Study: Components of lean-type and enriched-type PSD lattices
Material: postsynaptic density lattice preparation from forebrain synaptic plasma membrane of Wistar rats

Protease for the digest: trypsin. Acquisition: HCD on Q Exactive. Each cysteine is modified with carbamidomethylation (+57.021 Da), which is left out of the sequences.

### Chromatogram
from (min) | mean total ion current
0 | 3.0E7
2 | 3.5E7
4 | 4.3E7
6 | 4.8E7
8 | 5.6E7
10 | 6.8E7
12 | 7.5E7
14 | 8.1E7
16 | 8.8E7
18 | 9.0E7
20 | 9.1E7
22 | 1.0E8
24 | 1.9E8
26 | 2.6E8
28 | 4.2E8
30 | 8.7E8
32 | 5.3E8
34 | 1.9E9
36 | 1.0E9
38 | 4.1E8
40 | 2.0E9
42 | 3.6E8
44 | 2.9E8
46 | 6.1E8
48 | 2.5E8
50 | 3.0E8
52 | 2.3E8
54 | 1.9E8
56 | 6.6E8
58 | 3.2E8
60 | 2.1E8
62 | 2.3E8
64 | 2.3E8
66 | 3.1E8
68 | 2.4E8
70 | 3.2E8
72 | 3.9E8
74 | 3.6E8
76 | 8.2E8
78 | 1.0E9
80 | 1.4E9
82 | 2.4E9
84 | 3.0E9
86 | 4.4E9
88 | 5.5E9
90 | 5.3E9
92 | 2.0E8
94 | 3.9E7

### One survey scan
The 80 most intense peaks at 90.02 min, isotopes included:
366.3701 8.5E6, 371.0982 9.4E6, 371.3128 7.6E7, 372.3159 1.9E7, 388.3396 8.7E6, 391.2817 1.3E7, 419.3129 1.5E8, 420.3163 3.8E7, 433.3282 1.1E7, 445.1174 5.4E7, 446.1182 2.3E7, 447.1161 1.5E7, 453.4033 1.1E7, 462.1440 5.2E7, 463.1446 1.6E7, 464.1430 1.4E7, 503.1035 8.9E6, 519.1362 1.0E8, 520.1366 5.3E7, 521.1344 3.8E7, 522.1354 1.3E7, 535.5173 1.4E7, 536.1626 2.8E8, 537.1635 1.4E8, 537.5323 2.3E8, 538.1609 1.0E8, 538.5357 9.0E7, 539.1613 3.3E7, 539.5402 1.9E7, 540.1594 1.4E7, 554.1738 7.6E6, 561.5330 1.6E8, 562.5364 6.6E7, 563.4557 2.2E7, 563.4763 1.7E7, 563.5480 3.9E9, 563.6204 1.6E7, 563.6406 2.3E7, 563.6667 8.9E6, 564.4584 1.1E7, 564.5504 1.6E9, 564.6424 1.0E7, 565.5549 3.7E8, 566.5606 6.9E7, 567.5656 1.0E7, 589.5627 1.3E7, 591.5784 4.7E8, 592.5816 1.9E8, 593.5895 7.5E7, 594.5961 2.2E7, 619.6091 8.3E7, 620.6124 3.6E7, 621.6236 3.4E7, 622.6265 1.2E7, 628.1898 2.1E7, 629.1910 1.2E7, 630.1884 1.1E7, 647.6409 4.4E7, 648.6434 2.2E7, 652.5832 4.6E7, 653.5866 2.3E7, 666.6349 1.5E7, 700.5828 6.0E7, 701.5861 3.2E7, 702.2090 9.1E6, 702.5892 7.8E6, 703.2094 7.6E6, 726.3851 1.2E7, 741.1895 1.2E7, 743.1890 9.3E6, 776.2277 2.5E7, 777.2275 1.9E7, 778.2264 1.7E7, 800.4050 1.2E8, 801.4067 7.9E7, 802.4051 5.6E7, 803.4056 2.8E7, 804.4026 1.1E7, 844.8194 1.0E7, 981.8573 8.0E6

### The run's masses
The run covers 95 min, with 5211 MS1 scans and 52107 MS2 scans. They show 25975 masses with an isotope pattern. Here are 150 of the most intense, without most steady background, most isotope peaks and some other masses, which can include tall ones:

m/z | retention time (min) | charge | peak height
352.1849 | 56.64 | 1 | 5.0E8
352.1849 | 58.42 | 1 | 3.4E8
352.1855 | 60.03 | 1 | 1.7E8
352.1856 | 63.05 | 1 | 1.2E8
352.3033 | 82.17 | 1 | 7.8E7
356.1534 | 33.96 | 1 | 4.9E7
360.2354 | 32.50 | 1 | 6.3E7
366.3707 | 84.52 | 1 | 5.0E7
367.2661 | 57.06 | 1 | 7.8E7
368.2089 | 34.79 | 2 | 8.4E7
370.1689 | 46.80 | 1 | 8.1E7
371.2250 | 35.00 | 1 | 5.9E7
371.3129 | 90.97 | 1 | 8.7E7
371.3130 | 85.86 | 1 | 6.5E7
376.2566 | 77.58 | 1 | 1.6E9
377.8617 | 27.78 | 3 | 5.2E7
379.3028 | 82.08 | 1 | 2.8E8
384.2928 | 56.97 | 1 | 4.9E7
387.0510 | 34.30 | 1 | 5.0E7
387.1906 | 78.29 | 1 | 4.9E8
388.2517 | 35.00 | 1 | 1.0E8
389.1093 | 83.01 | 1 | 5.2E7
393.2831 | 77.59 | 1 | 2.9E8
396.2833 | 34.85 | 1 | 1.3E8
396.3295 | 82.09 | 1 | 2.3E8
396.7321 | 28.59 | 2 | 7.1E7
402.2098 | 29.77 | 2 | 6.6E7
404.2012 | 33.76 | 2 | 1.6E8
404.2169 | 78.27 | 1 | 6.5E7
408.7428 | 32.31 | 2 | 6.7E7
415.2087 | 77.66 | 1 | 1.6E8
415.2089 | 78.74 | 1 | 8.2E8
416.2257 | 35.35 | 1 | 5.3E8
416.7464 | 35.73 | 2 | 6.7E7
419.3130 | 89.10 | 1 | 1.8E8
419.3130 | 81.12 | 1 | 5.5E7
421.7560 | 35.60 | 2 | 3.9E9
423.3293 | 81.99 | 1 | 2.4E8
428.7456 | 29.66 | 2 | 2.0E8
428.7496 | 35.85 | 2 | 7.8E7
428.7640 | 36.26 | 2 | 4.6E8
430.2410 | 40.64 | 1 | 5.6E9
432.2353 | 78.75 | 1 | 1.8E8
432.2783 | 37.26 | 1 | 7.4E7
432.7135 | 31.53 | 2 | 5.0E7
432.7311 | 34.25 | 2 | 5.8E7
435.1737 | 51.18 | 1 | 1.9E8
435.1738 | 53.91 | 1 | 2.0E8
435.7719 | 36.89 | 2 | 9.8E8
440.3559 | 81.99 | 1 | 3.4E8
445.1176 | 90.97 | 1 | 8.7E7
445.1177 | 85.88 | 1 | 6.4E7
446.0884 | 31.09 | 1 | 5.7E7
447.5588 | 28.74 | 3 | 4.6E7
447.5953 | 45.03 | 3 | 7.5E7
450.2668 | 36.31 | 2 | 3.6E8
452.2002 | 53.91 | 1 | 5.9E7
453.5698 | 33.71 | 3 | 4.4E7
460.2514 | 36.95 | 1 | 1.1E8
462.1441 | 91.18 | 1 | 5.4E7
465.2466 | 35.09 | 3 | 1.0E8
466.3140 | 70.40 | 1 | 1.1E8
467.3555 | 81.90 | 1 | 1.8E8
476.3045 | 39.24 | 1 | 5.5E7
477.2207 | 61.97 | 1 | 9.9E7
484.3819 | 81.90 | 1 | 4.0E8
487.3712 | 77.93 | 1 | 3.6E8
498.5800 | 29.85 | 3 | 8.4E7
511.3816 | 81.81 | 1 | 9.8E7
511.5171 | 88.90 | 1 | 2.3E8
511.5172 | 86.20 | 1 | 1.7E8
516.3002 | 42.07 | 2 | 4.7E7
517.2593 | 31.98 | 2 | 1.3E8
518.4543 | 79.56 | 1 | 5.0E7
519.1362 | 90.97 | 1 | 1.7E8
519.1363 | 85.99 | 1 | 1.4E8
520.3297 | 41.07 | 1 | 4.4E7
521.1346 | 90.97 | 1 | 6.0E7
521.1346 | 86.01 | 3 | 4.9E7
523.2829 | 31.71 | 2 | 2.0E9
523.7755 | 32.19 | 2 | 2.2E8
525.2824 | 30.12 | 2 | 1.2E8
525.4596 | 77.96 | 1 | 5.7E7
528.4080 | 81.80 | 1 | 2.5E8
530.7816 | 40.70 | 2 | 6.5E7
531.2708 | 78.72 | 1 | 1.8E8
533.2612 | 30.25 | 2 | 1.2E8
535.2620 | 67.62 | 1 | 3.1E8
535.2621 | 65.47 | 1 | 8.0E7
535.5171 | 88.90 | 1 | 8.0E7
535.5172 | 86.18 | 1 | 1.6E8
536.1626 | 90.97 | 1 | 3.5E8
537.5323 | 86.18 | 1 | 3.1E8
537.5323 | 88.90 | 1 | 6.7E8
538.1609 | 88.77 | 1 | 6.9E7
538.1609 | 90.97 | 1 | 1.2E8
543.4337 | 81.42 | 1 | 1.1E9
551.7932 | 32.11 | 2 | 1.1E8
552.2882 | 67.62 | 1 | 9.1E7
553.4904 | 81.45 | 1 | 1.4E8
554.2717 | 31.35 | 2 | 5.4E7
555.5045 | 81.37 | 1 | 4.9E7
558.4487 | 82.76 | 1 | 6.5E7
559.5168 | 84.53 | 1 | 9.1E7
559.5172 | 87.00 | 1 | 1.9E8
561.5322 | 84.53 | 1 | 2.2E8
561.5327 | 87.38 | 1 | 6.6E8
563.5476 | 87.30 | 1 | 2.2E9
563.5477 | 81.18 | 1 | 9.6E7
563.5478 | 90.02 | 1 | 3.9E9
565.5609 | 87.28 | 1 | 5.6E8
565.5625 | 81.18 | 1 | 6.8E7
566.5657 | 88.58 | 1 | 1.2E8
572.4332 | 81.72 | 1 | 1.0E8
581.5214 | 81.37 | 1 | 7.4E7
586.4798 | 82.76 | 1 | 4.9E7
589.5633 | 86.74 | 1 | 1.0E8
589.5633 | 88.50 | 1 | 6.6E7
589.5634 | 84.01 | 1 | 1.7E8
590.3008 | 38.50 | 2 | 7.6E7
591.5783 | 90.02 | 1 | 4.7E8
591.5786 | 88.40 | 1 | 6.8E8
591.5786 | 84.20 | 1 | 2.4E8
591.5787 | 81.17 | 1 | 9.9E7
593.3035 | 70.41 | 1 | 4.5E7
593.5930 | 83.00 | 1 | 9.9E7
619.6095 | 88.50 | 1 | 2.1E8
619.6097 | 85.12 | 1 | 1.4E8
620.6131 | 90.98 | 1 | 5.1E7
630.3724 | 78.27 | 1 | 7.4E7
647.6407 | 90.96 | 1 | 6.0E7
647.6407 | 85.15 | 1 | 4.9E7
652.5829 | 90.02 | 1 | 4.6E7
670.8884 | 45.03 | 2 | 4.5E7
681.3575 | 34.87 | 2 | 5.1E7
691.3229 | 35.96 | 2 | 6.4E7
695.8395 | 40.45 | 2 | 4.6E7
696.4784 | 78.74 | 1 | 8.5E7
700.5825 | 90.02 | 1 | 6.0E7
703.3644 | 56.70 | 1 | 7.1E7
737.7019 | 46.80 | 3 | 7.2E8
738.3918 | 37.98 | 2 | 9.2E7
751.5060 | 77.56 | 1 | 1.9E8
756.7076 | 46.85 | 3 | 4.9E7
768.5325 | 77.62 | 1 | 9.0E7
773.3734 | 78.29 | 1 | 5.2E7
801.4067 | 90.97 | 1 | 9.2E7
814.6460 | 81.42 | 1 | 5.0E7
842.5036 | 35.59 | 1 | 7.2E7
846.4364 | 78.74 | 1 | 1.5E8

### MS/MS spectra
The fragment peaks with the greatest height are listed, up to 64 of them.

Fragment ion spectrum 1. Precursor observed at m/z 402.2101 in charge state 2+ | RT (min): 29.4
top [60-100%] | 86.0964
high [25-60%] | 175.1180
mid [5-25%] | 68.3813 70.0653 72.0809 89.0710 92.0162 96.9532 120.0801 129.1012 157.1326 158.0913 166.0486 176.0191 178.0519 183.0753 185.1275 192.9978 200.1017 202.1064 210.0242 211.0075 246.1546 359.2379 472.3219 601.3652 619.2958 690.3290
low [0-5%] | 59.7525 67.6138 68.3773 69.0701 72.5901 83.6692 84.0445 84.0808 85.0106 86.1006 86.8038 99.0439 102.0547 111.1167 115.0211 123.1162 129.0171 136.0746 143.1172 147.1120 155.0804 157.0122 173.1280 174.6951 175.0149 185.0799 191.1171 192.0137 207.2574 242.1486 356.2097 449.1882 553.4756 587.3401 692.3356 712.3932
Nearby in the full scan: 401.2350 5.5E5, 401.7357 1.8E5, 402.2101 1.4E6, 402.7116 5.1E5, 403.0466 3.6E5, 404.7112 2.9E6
Annotated peaks:
mz,ion
175.12,y1
449.19,y3
619.30,y5
690.33,y6
185.13,b2
242.15,b3
158.09,y1-NH3
157.13,a2
86.10,imm L/I
Matches:
1. IAGLCNR [95%]

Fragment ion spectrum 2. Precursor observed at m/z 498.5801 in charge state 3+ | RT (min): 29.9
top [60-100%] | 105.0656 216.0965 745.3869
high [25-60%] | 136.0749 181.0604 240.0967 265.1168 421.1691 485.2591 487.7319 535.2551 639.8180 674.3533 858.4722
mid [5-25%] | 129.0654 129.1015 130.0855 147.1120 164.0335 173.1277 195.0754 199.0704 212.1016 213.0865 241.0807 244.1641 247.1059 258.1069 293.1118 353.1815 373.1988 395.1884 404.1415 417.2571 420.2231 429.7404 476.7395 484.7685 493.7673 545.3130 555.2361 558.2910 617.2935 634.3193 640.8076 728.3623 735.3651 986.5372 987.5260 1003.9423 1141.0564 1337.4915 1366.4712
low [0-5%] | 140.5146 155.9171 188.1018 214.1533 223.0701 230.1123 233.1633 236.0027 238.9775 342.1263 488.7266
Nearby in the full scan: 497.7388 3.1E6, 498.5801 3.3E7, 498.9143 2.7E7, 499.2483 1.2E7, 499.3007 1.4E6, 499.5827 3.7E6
Annotated peaks:
mz,ion
147.11,y1
417.26,y3
545.31,y4
674.35,y5
745.39,y6
373.20,y6(2+)
858.47,y7
429.74,y7(2+)
986.54,y8
493.77,y8(2+)
558.29,y9(2+)
639.82,y10(2+)
216.10,b2
129.10,y1-H2O
130.09,y1-NH3
728.36,y6-NH3
484.77,y8-H2O(2+)
485.26,y8-NH3(2+)
199.07,b2-NH3
188.10,a2
230.11,int EQ-CO
240.10,int EQ-H2O
258.11,int EQ
265.12,int YE-CO
293.11,int YE
421.17,int QYE
136.07,imm Y
Matches:
1. SQYEQLAEQNRK [99%]

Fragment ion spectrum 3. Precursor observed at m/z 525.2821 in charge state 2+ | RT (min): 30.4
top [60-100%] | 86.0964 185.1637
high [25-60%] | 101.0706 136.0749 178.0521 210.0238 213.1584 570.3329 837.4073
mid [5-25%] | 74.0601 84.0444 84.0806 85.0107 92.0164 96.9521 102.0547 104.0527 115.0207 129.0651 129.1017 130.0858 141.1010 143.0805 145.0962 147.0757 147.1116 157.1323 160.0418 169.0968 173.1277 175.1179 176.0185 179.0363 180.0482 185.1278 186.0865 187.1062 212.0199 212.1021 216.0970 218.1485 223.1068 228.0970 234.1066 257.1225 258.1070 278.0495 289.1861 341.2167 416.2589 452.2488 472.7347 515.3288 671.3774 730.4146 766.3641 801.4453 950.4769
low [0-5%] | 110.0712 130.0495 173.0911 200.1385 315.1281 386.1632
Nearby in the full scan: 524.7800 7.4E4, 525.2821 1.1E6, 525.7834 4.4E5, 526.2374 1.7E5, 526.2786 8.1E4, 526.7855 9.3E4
Annotated peaks:
mz,ion
147.11,y1
218.15,y2
289.19,y3
452.25,y4
766.36,y7
837.41,y8
950.48,y9
213.16,b2
341.22,b4
129.10,y1-H2O
130.09,y1-NH3
200.14,y2-H2O
185.16,a2
129.07,int AG
143.08,int AA
157.13,int LA-CO
185.13,int LA
186.09,int GQ
257.12,int AGQ
258.11,int QE
315.13,int GQE
386.16,int AGQE
84.04,imm E-H2O
84.08,imm K-NH3
86.10,imm L/I
101.07,imm Q
102.05,imm E
136.07,imm Y
Matches:
1. VLAGQEYAAK [99%]

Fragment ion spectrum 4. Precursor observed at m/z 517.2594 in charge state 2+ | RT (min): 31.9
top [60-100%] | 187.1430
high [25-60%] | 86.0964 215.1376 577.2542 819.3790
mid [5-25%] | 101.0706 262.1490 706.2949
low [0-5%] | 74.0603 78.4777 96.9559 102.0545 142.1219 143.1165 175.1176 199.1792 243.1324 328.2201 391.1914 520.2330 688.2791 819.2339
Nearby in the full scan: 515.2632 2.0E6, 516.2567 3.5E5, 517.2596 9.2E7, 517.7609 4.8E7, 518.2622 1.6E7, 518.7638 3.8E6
Annotated peaks:
mz,ion
175.12,y1
262.15,y2
391.19,y3
520.23,y4
577.25,y5
706.29,y6
819.38,y7
215.14,b2
328.22,b3
688.28,y6-H2O
74.06,a1
187.14,a2
243.13,int LE
86.10,imm L/I
102.05,imm E
Matches:
1. TLLEGEESR [99%]

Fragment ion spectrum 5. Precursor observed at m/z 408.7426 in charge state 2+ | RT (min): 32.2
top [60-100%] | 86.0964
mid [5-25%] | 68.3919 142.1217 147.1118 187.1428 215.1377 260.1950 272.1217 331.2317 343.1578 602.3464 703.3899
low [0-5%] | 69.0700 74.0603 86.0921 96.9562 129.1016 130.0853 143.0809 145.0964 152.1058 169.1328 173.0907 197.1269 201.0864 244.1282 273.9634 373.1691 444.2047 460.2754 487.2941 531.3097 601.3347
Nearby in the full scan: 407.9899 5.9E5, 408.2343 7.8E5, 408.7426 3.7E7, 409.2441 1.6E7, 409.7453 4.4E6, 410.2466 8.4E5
Annotated peaks:
mz,ion
147.11,y1
260.20,y2
331.23,y3
460.28,y4
531.31,y5
602.35,y6
703.39,y7
215.14,b2
129.10,y1-H2O
130.09,y1-NH3
197.13,b2-H2O
187.14,a2
143.08,int AA
145.10,int TA-CO
173.09,int TA
201.09,int AE
244.13,int TAA
272.12,int AAE
343.16,int AAEA
373.17,int TAAE
74.06,imm T
86.10,imm L/I
Matches:
1. ITAAEALK [99%]

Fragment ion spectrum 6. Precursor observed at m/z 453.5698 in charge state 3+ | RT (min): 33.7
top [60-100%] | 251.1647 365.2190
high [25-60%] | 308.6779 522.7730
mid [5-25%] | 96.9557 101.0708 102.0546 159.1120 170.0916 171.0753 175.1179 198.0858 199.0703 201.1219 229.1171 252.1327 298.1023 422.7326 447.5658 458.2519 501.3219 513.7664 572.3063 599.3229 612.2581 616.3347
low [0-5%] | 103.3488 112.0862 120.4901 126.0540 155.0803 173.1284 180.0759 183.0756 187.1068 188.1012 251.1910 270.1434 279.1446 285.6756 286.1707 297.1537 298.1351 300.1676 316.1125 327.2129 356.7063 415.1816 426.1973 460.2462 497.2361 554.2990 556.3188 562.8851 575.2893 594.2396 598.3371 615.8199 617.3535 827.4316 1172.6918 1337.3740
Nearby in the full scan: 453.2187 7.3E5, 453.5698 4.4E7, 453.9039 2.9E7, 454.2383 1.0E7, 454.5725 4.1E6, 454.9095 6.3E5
Annotated peaks:
mz,ion
175.12,y1
501.32,y4
251.16,y4(2+)
308.68,y5(2+)
365.22,y6(2+)
422.73,y7(2+)
458.25,y8(2+)
522.77,y9(2+)
572.31,y10(2+)
615.82,y11(2+)
599.32,y5-NH3
300.17,y5-NH3(2+)
356.71,y6-NH3(2+)
827.43,y7-NH3
513.77,y9-H2O(2+)
198.09,b2-H2O
199.07,b2-NH3
297.15,b3-H2O
298.14,b3-NH3
426.20,b4-H2O
497.24,b5-H2O
612.26,b6-H2O
101.07,a1
188.10,a2
447.57,precursor-H2O(3+)
159.11,int SV-CO
187.11,int SV
201.12,int VE-CO
229.12,int VE
298.10,int EAD-H2O
316.11,int EAD
327.21,int GLR
415.18,int VEAD
102.05,imm E
112.09,imm R-NH3
Matches:
1. QSVEADIN[Deamidated]GLRR [99%]

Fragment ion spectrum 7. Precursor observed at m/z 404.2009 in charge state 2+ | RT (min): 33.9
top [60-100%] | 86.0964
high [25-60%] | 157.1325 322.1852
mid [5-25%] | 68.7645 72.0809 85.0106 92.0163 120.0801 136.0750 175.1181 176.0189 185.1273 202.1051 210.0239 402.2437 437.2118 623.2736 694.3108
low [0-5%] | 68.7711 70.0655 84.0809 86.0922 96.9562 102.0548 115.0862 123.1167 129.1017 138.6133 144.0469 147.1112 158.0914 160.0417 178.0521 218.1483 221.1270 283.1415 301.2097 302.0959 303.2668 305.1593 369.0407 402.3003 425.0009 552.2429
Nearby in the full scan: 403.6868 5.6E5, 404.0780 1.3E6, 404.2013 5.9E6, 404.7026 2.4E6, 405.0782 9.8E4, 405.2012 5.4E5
Annotated peaks:
mz,ion
175.12,y1
322.19,y2
437.21,y3
552.24,y4
623.27,y5
694.31,y6
185.13,b2
158.09,y1-NH3
305.16,y2-NH3
157.13,a2
302.10,int ADD
86.10,imm L/I
120.08,imm F
Matches:
1. LAADDFR [99%]

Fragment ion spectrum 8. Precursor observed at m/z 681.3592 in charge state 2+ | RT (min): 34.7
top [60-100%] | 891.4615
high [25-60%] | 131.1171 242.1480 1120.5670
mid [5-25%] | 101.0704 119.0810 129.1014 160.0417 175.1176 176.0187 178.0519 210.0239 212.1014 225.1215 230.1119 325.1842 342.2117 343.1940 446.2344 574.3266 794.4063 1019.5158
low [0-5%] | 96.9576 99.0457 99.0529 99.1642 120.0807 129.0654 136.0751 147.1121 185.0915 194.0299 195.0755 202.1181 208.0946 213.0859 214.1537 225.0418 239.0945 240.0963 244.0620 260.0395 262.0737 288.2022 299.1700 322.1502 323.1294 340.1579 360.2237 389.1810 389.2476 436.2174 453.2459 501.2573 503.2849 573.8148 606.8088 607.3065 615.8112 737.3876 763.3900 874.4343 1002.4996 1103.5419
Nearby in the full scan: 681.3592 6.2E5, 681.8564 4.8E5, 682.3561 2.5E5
Annotated peaks:
mz,ion
175.12,y1
288.20,y2
389.25,y3
503.28,y4
574.33,y5
737.39,y6
794.41,y7
891.46,y8
446.23,y8(2+)
1019.52,y9
1120.57,y10
242.15,b2
343.19,b3
874.43,y8-NH3
1002.50,y9-NH3
501.26,y9-H2O(2+)
1103.54,y10-NH3
615.81,y11-H2O(2+)
225.12,b2-NH3
325.18,b3-H2O
453.25,b4-H2O
214.15,a2
202.12,int QT-CO
212.10,int QT-H2O
230.11,int QT
389.18,int PGYA
101.07,imm Q
136.08,imm Y
Matches:
1. IQTQPGYANTLR [99%]

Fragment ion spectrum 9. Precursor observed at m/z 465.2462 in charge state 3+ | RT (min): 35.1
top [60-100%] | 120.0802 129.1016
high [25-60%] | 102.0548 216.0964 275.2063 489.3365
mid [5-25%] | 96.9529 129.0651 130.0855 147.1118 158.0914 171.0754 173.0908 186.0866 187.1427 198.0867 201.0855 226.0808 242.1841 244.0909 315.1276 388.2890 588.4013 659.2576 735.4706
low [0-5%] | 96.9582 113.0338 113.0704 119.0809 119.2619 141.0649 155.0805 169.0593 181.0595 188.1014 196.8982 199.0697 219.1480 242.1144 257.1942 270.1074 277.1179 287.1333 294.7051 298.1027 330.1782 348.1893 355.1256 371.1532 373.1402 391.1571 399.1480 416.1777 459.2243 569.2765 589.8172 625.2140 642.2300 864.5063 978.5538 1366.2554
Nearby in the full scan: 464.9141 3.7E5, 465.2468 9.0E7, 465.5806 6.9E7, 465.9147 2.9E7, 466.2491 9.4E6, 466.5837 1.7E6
Annotated peaks:
mz,ion
147.11,y1
275.21,y2
388.29,y3
489.34,y4
588.40,y5
294.71,y5(2+)
735.47,y6
864.51,y7
978.55,y8
589.82,y10(2+)
216.10,b2
287.13,b3
416.18,b4
659.26,b6
129.10,y1-H2O
130.09,y1-NH3
257.19,y2-H2O
198.09,b2-H2O
199.07,b2-NH3
270.11,b3-NH3
399.15,b4-NH3
642.23,b6-NH3
188.10,a2
158.09,int NA-CO
173.09,int AE-CO
186.09,int NA
201.09,int AE
226.08,int EN-H2O
242.18,int IK
244.09,int EN
277.12,int EF
315.13,int NAE
330.18,int FVT-H2O
348.19,int FVT
391.16,int NEF
102.05,imm E
120.08,imm F
Matches:
1. TNAENEFVTIKK [99%]

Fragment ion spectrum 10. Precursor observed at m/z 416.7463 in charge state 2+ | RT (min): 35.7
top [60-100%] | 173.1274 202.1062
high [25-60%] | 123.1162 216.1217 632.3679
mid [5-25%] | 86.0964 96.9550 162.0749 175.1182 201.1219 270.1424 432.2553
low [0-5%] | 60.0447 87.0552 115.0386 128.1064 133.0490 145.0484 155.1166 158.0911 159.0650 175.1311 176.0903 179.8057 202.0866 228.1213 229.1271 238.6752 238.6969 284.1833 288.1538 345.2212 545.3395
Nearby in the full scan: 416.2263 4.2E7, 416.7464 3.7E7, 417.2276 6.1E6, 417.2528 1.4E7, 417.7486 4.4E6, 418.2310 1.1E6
Annotated peaks:
mz,ion
175.12,y1
345.22,y3
432.26,y4
545.34,y5
632.37,y6
201.12,b2
288.15,b3
158.09,y1-NH3
229.13,y2-NH3
270.14,b3-H2O
60.04,a1
173.13,a2
86.10,imm L/I
Matches:
1. SISISVAR [99%]

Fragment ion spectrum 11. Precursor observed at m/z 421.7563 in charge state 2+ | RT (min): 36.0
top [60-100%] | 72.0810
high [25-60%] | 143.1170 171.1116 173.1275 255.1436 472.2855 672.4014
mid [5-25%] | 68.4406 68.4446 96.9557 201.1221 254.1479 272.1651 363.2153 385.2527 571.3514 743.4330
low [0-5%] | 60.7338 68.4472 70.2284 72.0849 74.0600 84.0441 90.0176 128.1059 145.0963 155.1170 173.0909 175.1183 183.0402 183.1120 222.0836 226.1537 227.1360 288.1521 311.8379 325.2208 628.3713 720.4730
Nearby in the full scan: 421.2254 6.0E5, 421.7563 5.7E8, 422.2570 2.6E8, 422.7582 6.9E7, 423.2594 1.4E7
Annotated peaks:
mz,ion
175.12,y1
385.25,y3
472.29,y4
672.40,y6
743.43,y7
171.11,b2
272.17,b3
571.35,b6
255.14,y2-NH3
363.22,y7-H2O(2+)
254.15,b3-H2O
143.12,a2
145.10,int AT-CO
173.09,int AT
173.13,int TV-CO
183.11,int TV-H2O
201.12,int TV
288.15,int TVS
72.08,imm V
74.06,imm T
Matches:
1. VATVSLPR [99%]

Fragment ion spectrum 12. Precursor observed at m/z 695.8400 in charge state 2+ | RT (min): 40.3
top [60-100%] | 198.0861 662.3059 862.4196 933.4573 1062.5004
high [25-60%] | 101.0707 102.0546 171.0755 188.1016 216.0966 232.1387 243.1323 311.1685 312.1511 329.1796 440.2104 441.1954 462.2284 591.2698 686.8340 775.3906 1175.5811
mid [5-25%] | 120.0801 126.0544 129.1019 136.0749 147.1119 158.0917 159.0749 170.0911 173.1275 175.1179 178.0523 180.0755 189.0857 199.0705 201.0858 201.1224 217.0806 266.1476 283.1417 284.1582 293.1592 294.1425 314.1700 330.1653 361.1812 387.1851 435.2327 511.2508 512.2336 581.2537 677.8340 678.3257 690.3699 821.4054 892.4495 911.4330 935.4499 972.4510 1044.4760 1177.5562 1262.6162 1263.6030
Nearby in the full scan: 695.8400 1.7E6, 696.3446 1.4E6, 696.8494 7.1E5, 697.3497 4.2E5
Annotated peaks:
mz,ion
175.12,y1
232.14,y2
361.18,y3
462.23,y4
591.27,y5
662.31,y6
775.39,y7
862.42,y8
933.46,y9
1062.50,y10
1175.58,y11
1262.62,y12
216.10,b2
329.18,b3
158.09,y1-NH3
198.09,b2-H2O
199.07,b2-NH3
311.17,b3-H2O
312.15,b3-NH3
440.21,b4-H2O
441.20,b4-NH3
511.25,b5-H2O
512.23,b5-NH3
911.43,b9-H2O
101.07,a1
188.10,a2
686.83,precursor-H2O(2+)
159.07,int AS
173.13,int SL-CO
201.09,int EA
201.12,int SL
243.13,int LE
314.17,int LEA
330.17,int SLE
102.05,imm E
Matches:
1. QSLEASLAETEGR [99%]

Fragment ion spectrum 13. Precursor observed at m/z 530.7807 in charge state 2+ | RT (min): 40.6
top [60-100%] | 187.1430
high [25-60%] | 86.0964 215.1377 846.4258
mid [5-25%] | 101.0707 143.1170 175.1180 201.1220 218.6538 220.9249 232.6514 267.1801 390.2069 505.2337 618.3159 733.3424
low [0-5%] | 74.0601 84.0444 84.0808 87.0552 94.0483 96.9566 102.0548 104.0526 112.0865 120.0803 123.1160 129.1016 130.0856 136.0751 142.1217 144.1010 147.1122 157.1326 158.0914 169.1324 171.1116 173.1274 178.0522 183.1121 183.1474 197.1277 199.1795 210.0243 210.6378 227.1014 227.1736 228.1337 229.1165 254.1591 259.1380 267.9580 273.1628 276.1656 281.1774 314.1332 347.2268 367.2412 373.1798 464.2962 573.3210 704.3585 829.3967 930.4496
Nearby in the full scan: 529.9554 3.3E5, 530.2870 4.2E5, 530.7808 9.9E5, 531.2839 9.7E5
Annotated peaks:
mz,ion
175.12,y1
276.17,y2
390.21,y3
505.23,y4
618.32,y5
733.34,y6
846.43,y7
215.14,b2
158.09,y1-NH3
259.14,y2-NH3
373.18,y3-NH3
829.40,y7-NH3
197.13,b2-H2O
74.06,a1
187.14,a2
199.18,int LL-CO
201.12,int LD-CO
227.17,int LL
229.12,int LD
86.10,imm L/I
87.06,imm N
112.09,imm R-NH3
Matches:
1. TLLDIDNTR [99%]
Probable second peptide in the scan: LPRPPPPEMPESLK (3+, m/z 529.95): y1 147.11, y3 347.23, b3 367.24, b4 464.30, y5 573.32, y6 704.36, y8 930.45

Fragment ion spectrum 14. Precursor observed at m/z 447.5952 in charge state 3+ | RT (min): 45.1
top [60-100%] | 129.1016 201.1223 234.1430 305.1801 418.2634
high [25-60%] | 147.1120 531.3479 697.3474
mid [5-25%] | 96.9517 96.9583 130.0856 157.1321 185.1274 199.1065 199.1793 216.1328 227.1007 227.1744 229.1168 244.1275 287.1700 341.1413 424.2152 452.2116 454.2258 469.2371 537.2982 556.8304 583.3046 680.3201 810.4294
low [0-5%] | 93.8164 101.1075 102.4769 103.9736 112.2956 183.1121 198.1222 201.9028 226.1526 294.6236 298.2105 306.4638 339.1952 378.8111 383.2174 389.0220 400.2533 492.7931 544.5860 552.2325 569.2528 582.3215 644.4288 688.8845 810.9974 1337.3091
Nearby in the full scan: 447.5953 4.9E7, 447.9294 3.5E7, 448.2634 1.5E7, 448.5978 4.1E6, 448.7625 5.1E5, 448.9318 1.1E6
Annotated peaks:
mz,ion
147.11,y1
234.14,y2
305.18,y3
418.26,y4
531.35,y5
644.43,y6
556.83,y10(2+)
229.12,b2
583.30,b5
697.35,b6
810.43,b7
129.10,y1-H2O
130.09,y1-NH3
216.13,y2-H2O
287.17,y3-H2O
400.25,y4-H2O
680.32,b6-NH3
201.12,a2
157.13,int LA-CO
185.13,int LA
199.11,int PE-CO
199.18,int LL-CO
226.15,int KP
227.10,int PE
227.17,int LL
298.21,int LLA
341.14,int PEN
454.23,int PENL
469.24,int KPEN
101.11,imm K
Matches:
1. DLKPENLLLASK [99%]

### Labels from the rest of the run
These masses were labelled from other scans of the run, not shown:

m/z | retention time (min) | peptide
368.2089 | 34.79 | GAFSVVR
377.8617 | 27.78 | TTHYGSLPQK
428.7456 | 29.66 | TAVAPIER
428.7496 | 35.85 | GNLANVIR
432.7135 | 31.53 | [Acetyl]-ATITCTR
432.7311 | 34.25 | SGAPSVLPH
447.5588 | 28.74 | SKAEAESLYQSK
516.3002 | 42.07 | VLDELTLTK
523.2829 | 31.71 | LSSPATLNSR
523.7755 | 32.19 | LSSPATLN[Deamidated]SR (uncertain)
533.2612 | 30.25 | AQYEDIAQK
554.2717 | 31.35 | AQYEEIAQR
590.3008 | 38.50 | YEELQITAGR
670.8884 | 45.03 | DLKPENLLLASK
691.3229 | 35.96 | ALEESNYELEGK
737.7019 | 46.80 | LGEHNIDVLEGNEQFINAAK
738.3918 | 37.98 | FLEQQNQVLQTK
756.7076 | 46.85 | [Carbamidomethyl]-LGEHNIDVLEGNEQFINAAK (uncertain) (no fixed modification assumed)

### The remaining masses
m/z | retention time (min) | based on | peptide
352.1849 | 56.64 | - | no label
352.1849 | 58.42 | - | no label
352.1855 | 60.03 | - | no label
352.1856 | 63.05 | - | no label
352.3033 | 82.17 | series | probably a PEG-type polymer or detergent, in a series 44.026 Da apart in neutral mass
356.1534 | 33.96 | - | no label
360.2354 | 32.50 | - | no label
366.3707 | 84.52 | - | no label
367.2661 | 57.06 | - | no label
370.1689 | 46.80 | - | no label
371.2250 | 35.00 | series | probably a PEG-type polymer or detergent, in a series 44.026 Da apart in neutral mass
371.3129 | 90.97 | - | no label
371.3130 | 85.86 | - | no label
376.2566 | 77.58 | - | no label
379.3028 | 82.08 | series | probably a PEG-type polymer or detergent, in a series 44.026 Da apart in neutral mass
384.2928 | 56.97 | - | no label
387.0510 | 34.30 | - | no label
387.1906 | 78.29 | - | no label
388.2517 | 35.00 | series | probably a PEG-type polymer or detergent, in a series 44.026 Da apart in neutral mass
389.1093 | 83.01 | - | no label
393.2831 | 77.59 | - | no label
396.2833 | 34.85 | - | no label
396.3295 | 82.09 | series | probably a PEG-type polymer or detergent, in a series 44.026 Da apart in neutral mass
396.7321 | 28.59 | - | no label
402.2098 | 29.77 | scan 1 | IAGLCNR
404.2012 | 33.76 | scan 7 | LAADDFR
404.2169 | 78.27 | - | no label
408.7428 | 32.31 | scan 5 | ITAAEALK
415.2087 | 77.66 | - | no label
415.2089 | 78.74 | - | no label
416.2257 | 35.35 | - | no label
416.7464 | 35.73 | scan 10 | SISISVAR
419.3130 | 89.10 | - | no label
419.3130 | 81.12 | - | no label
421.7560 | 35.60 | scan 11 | VATVSLPR
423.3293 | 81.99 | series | probably a PEG-type polymer or detergent, in a series 44.026 Da apart in neutral mass
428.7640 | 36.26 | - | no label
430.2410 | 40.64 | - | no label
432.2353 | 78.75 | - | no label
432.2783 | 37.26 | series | probably a PEG-type polymer or detergent, in a series 44.026 Da apart in neutral mass
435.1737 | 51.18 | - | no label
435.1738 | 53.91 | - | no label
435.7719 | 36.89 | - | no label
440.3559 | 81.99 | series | probably a PEG-type polymer or detergent, in a series 44.026 Da apart in neutral mass
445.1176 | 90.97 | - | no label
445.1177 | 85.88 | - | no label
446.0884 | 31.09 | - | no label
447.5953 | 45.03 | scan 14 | DLKPENLLLASK
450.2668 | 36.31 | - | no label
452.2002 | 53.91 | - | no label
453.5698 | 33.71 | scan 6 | QSVEADIN[Deamidated]GLRR
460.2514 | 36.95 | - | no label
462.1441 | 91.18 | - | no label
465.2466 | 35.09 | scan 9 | TNAENEFVTIKK
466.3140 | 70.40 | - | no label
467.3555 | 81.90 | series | probably a PEG-type polymer or detergent, in a series 44.026 Da apart in neutral mass
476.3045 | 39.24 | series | probably a PEG-type polymer or detergent, in a series 44.026 Da apart in neutral mass
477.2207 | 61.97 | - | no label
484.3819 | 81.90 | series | probably a PEG-type polymer or detergent, in a series 44.026 Da apart in neutral mass
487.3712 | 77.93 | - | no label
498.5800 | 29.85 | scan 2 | SQYEQLAEQNRK
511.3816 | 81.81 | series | probably a PEG-type polymer or detergent, in a series 44.026 Da apart in neutral mass
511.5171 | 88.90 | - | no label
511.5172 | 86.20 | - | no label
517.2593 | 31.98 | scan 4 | TLLEGEESR
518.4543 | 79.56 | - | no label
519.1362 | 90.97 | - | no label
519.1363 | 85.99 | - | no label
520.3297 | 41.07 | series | probably a PEG-type polymer or detergent, in a series 44.026 Da apart in neutral mass
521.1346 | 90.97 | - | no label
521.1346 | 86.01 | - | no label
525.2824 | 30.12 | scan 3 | VLAGQEYAAK
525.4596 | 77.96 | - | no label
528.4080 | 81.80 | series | probably a PEG-type polymer or detergent, in a series 44.026 Da apart in neutral mass
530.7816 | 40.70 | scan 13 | TLLDIDNTR
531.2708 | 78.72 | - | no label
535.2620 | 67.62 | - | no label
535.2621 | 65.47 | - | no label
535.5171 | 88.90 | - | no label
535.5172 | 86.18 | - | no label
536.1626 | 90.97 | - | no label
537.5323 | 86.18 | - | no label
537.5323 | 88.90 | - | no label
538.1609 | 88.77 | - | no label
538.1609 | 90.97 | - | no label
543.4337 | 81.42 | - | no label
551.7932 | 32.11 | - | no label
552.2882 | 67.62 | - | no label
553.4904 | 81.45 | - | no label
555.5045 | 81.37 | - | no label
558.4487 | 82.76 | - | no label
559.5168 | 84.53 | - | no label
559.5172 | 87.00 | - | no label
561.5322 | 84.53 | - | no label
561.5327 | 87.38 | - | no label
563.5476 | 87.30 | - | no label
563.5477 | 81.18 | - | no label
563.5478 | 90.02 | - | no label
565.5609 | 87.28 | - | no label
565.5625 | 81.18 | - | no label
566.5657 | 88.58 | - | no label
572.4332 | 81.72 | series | probably a PEG-type polymer or detergent, in a series 44.026 Da apart in neutral mass
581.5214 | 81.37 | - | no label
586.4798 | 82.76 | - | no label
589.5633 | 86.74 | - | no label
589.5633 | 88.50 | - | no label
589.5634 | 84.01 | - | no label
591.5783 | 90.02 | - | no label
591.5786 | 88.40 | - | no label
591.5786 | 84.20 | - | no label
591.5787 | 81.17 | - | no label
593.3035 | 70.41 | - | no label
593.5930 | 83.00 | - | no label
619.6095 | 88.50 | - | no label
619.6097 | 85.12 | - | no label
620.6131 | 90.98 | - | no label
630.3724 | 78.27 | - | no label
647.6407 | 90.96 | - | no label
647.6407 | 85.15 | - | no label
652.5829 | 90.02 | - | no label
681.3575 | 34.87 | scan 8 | IQTQPGYANTLR
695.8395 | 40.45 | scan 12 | QSLEASLAETEGR
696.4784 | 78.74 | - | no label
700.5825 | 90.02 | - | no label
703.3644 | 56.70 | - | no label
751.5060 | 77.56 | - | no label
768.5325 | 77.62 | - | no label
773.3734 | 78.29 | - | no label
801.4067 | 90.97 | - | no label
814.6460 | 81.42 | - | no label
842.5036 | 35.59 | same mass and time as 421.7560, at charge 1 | VATVSLPR
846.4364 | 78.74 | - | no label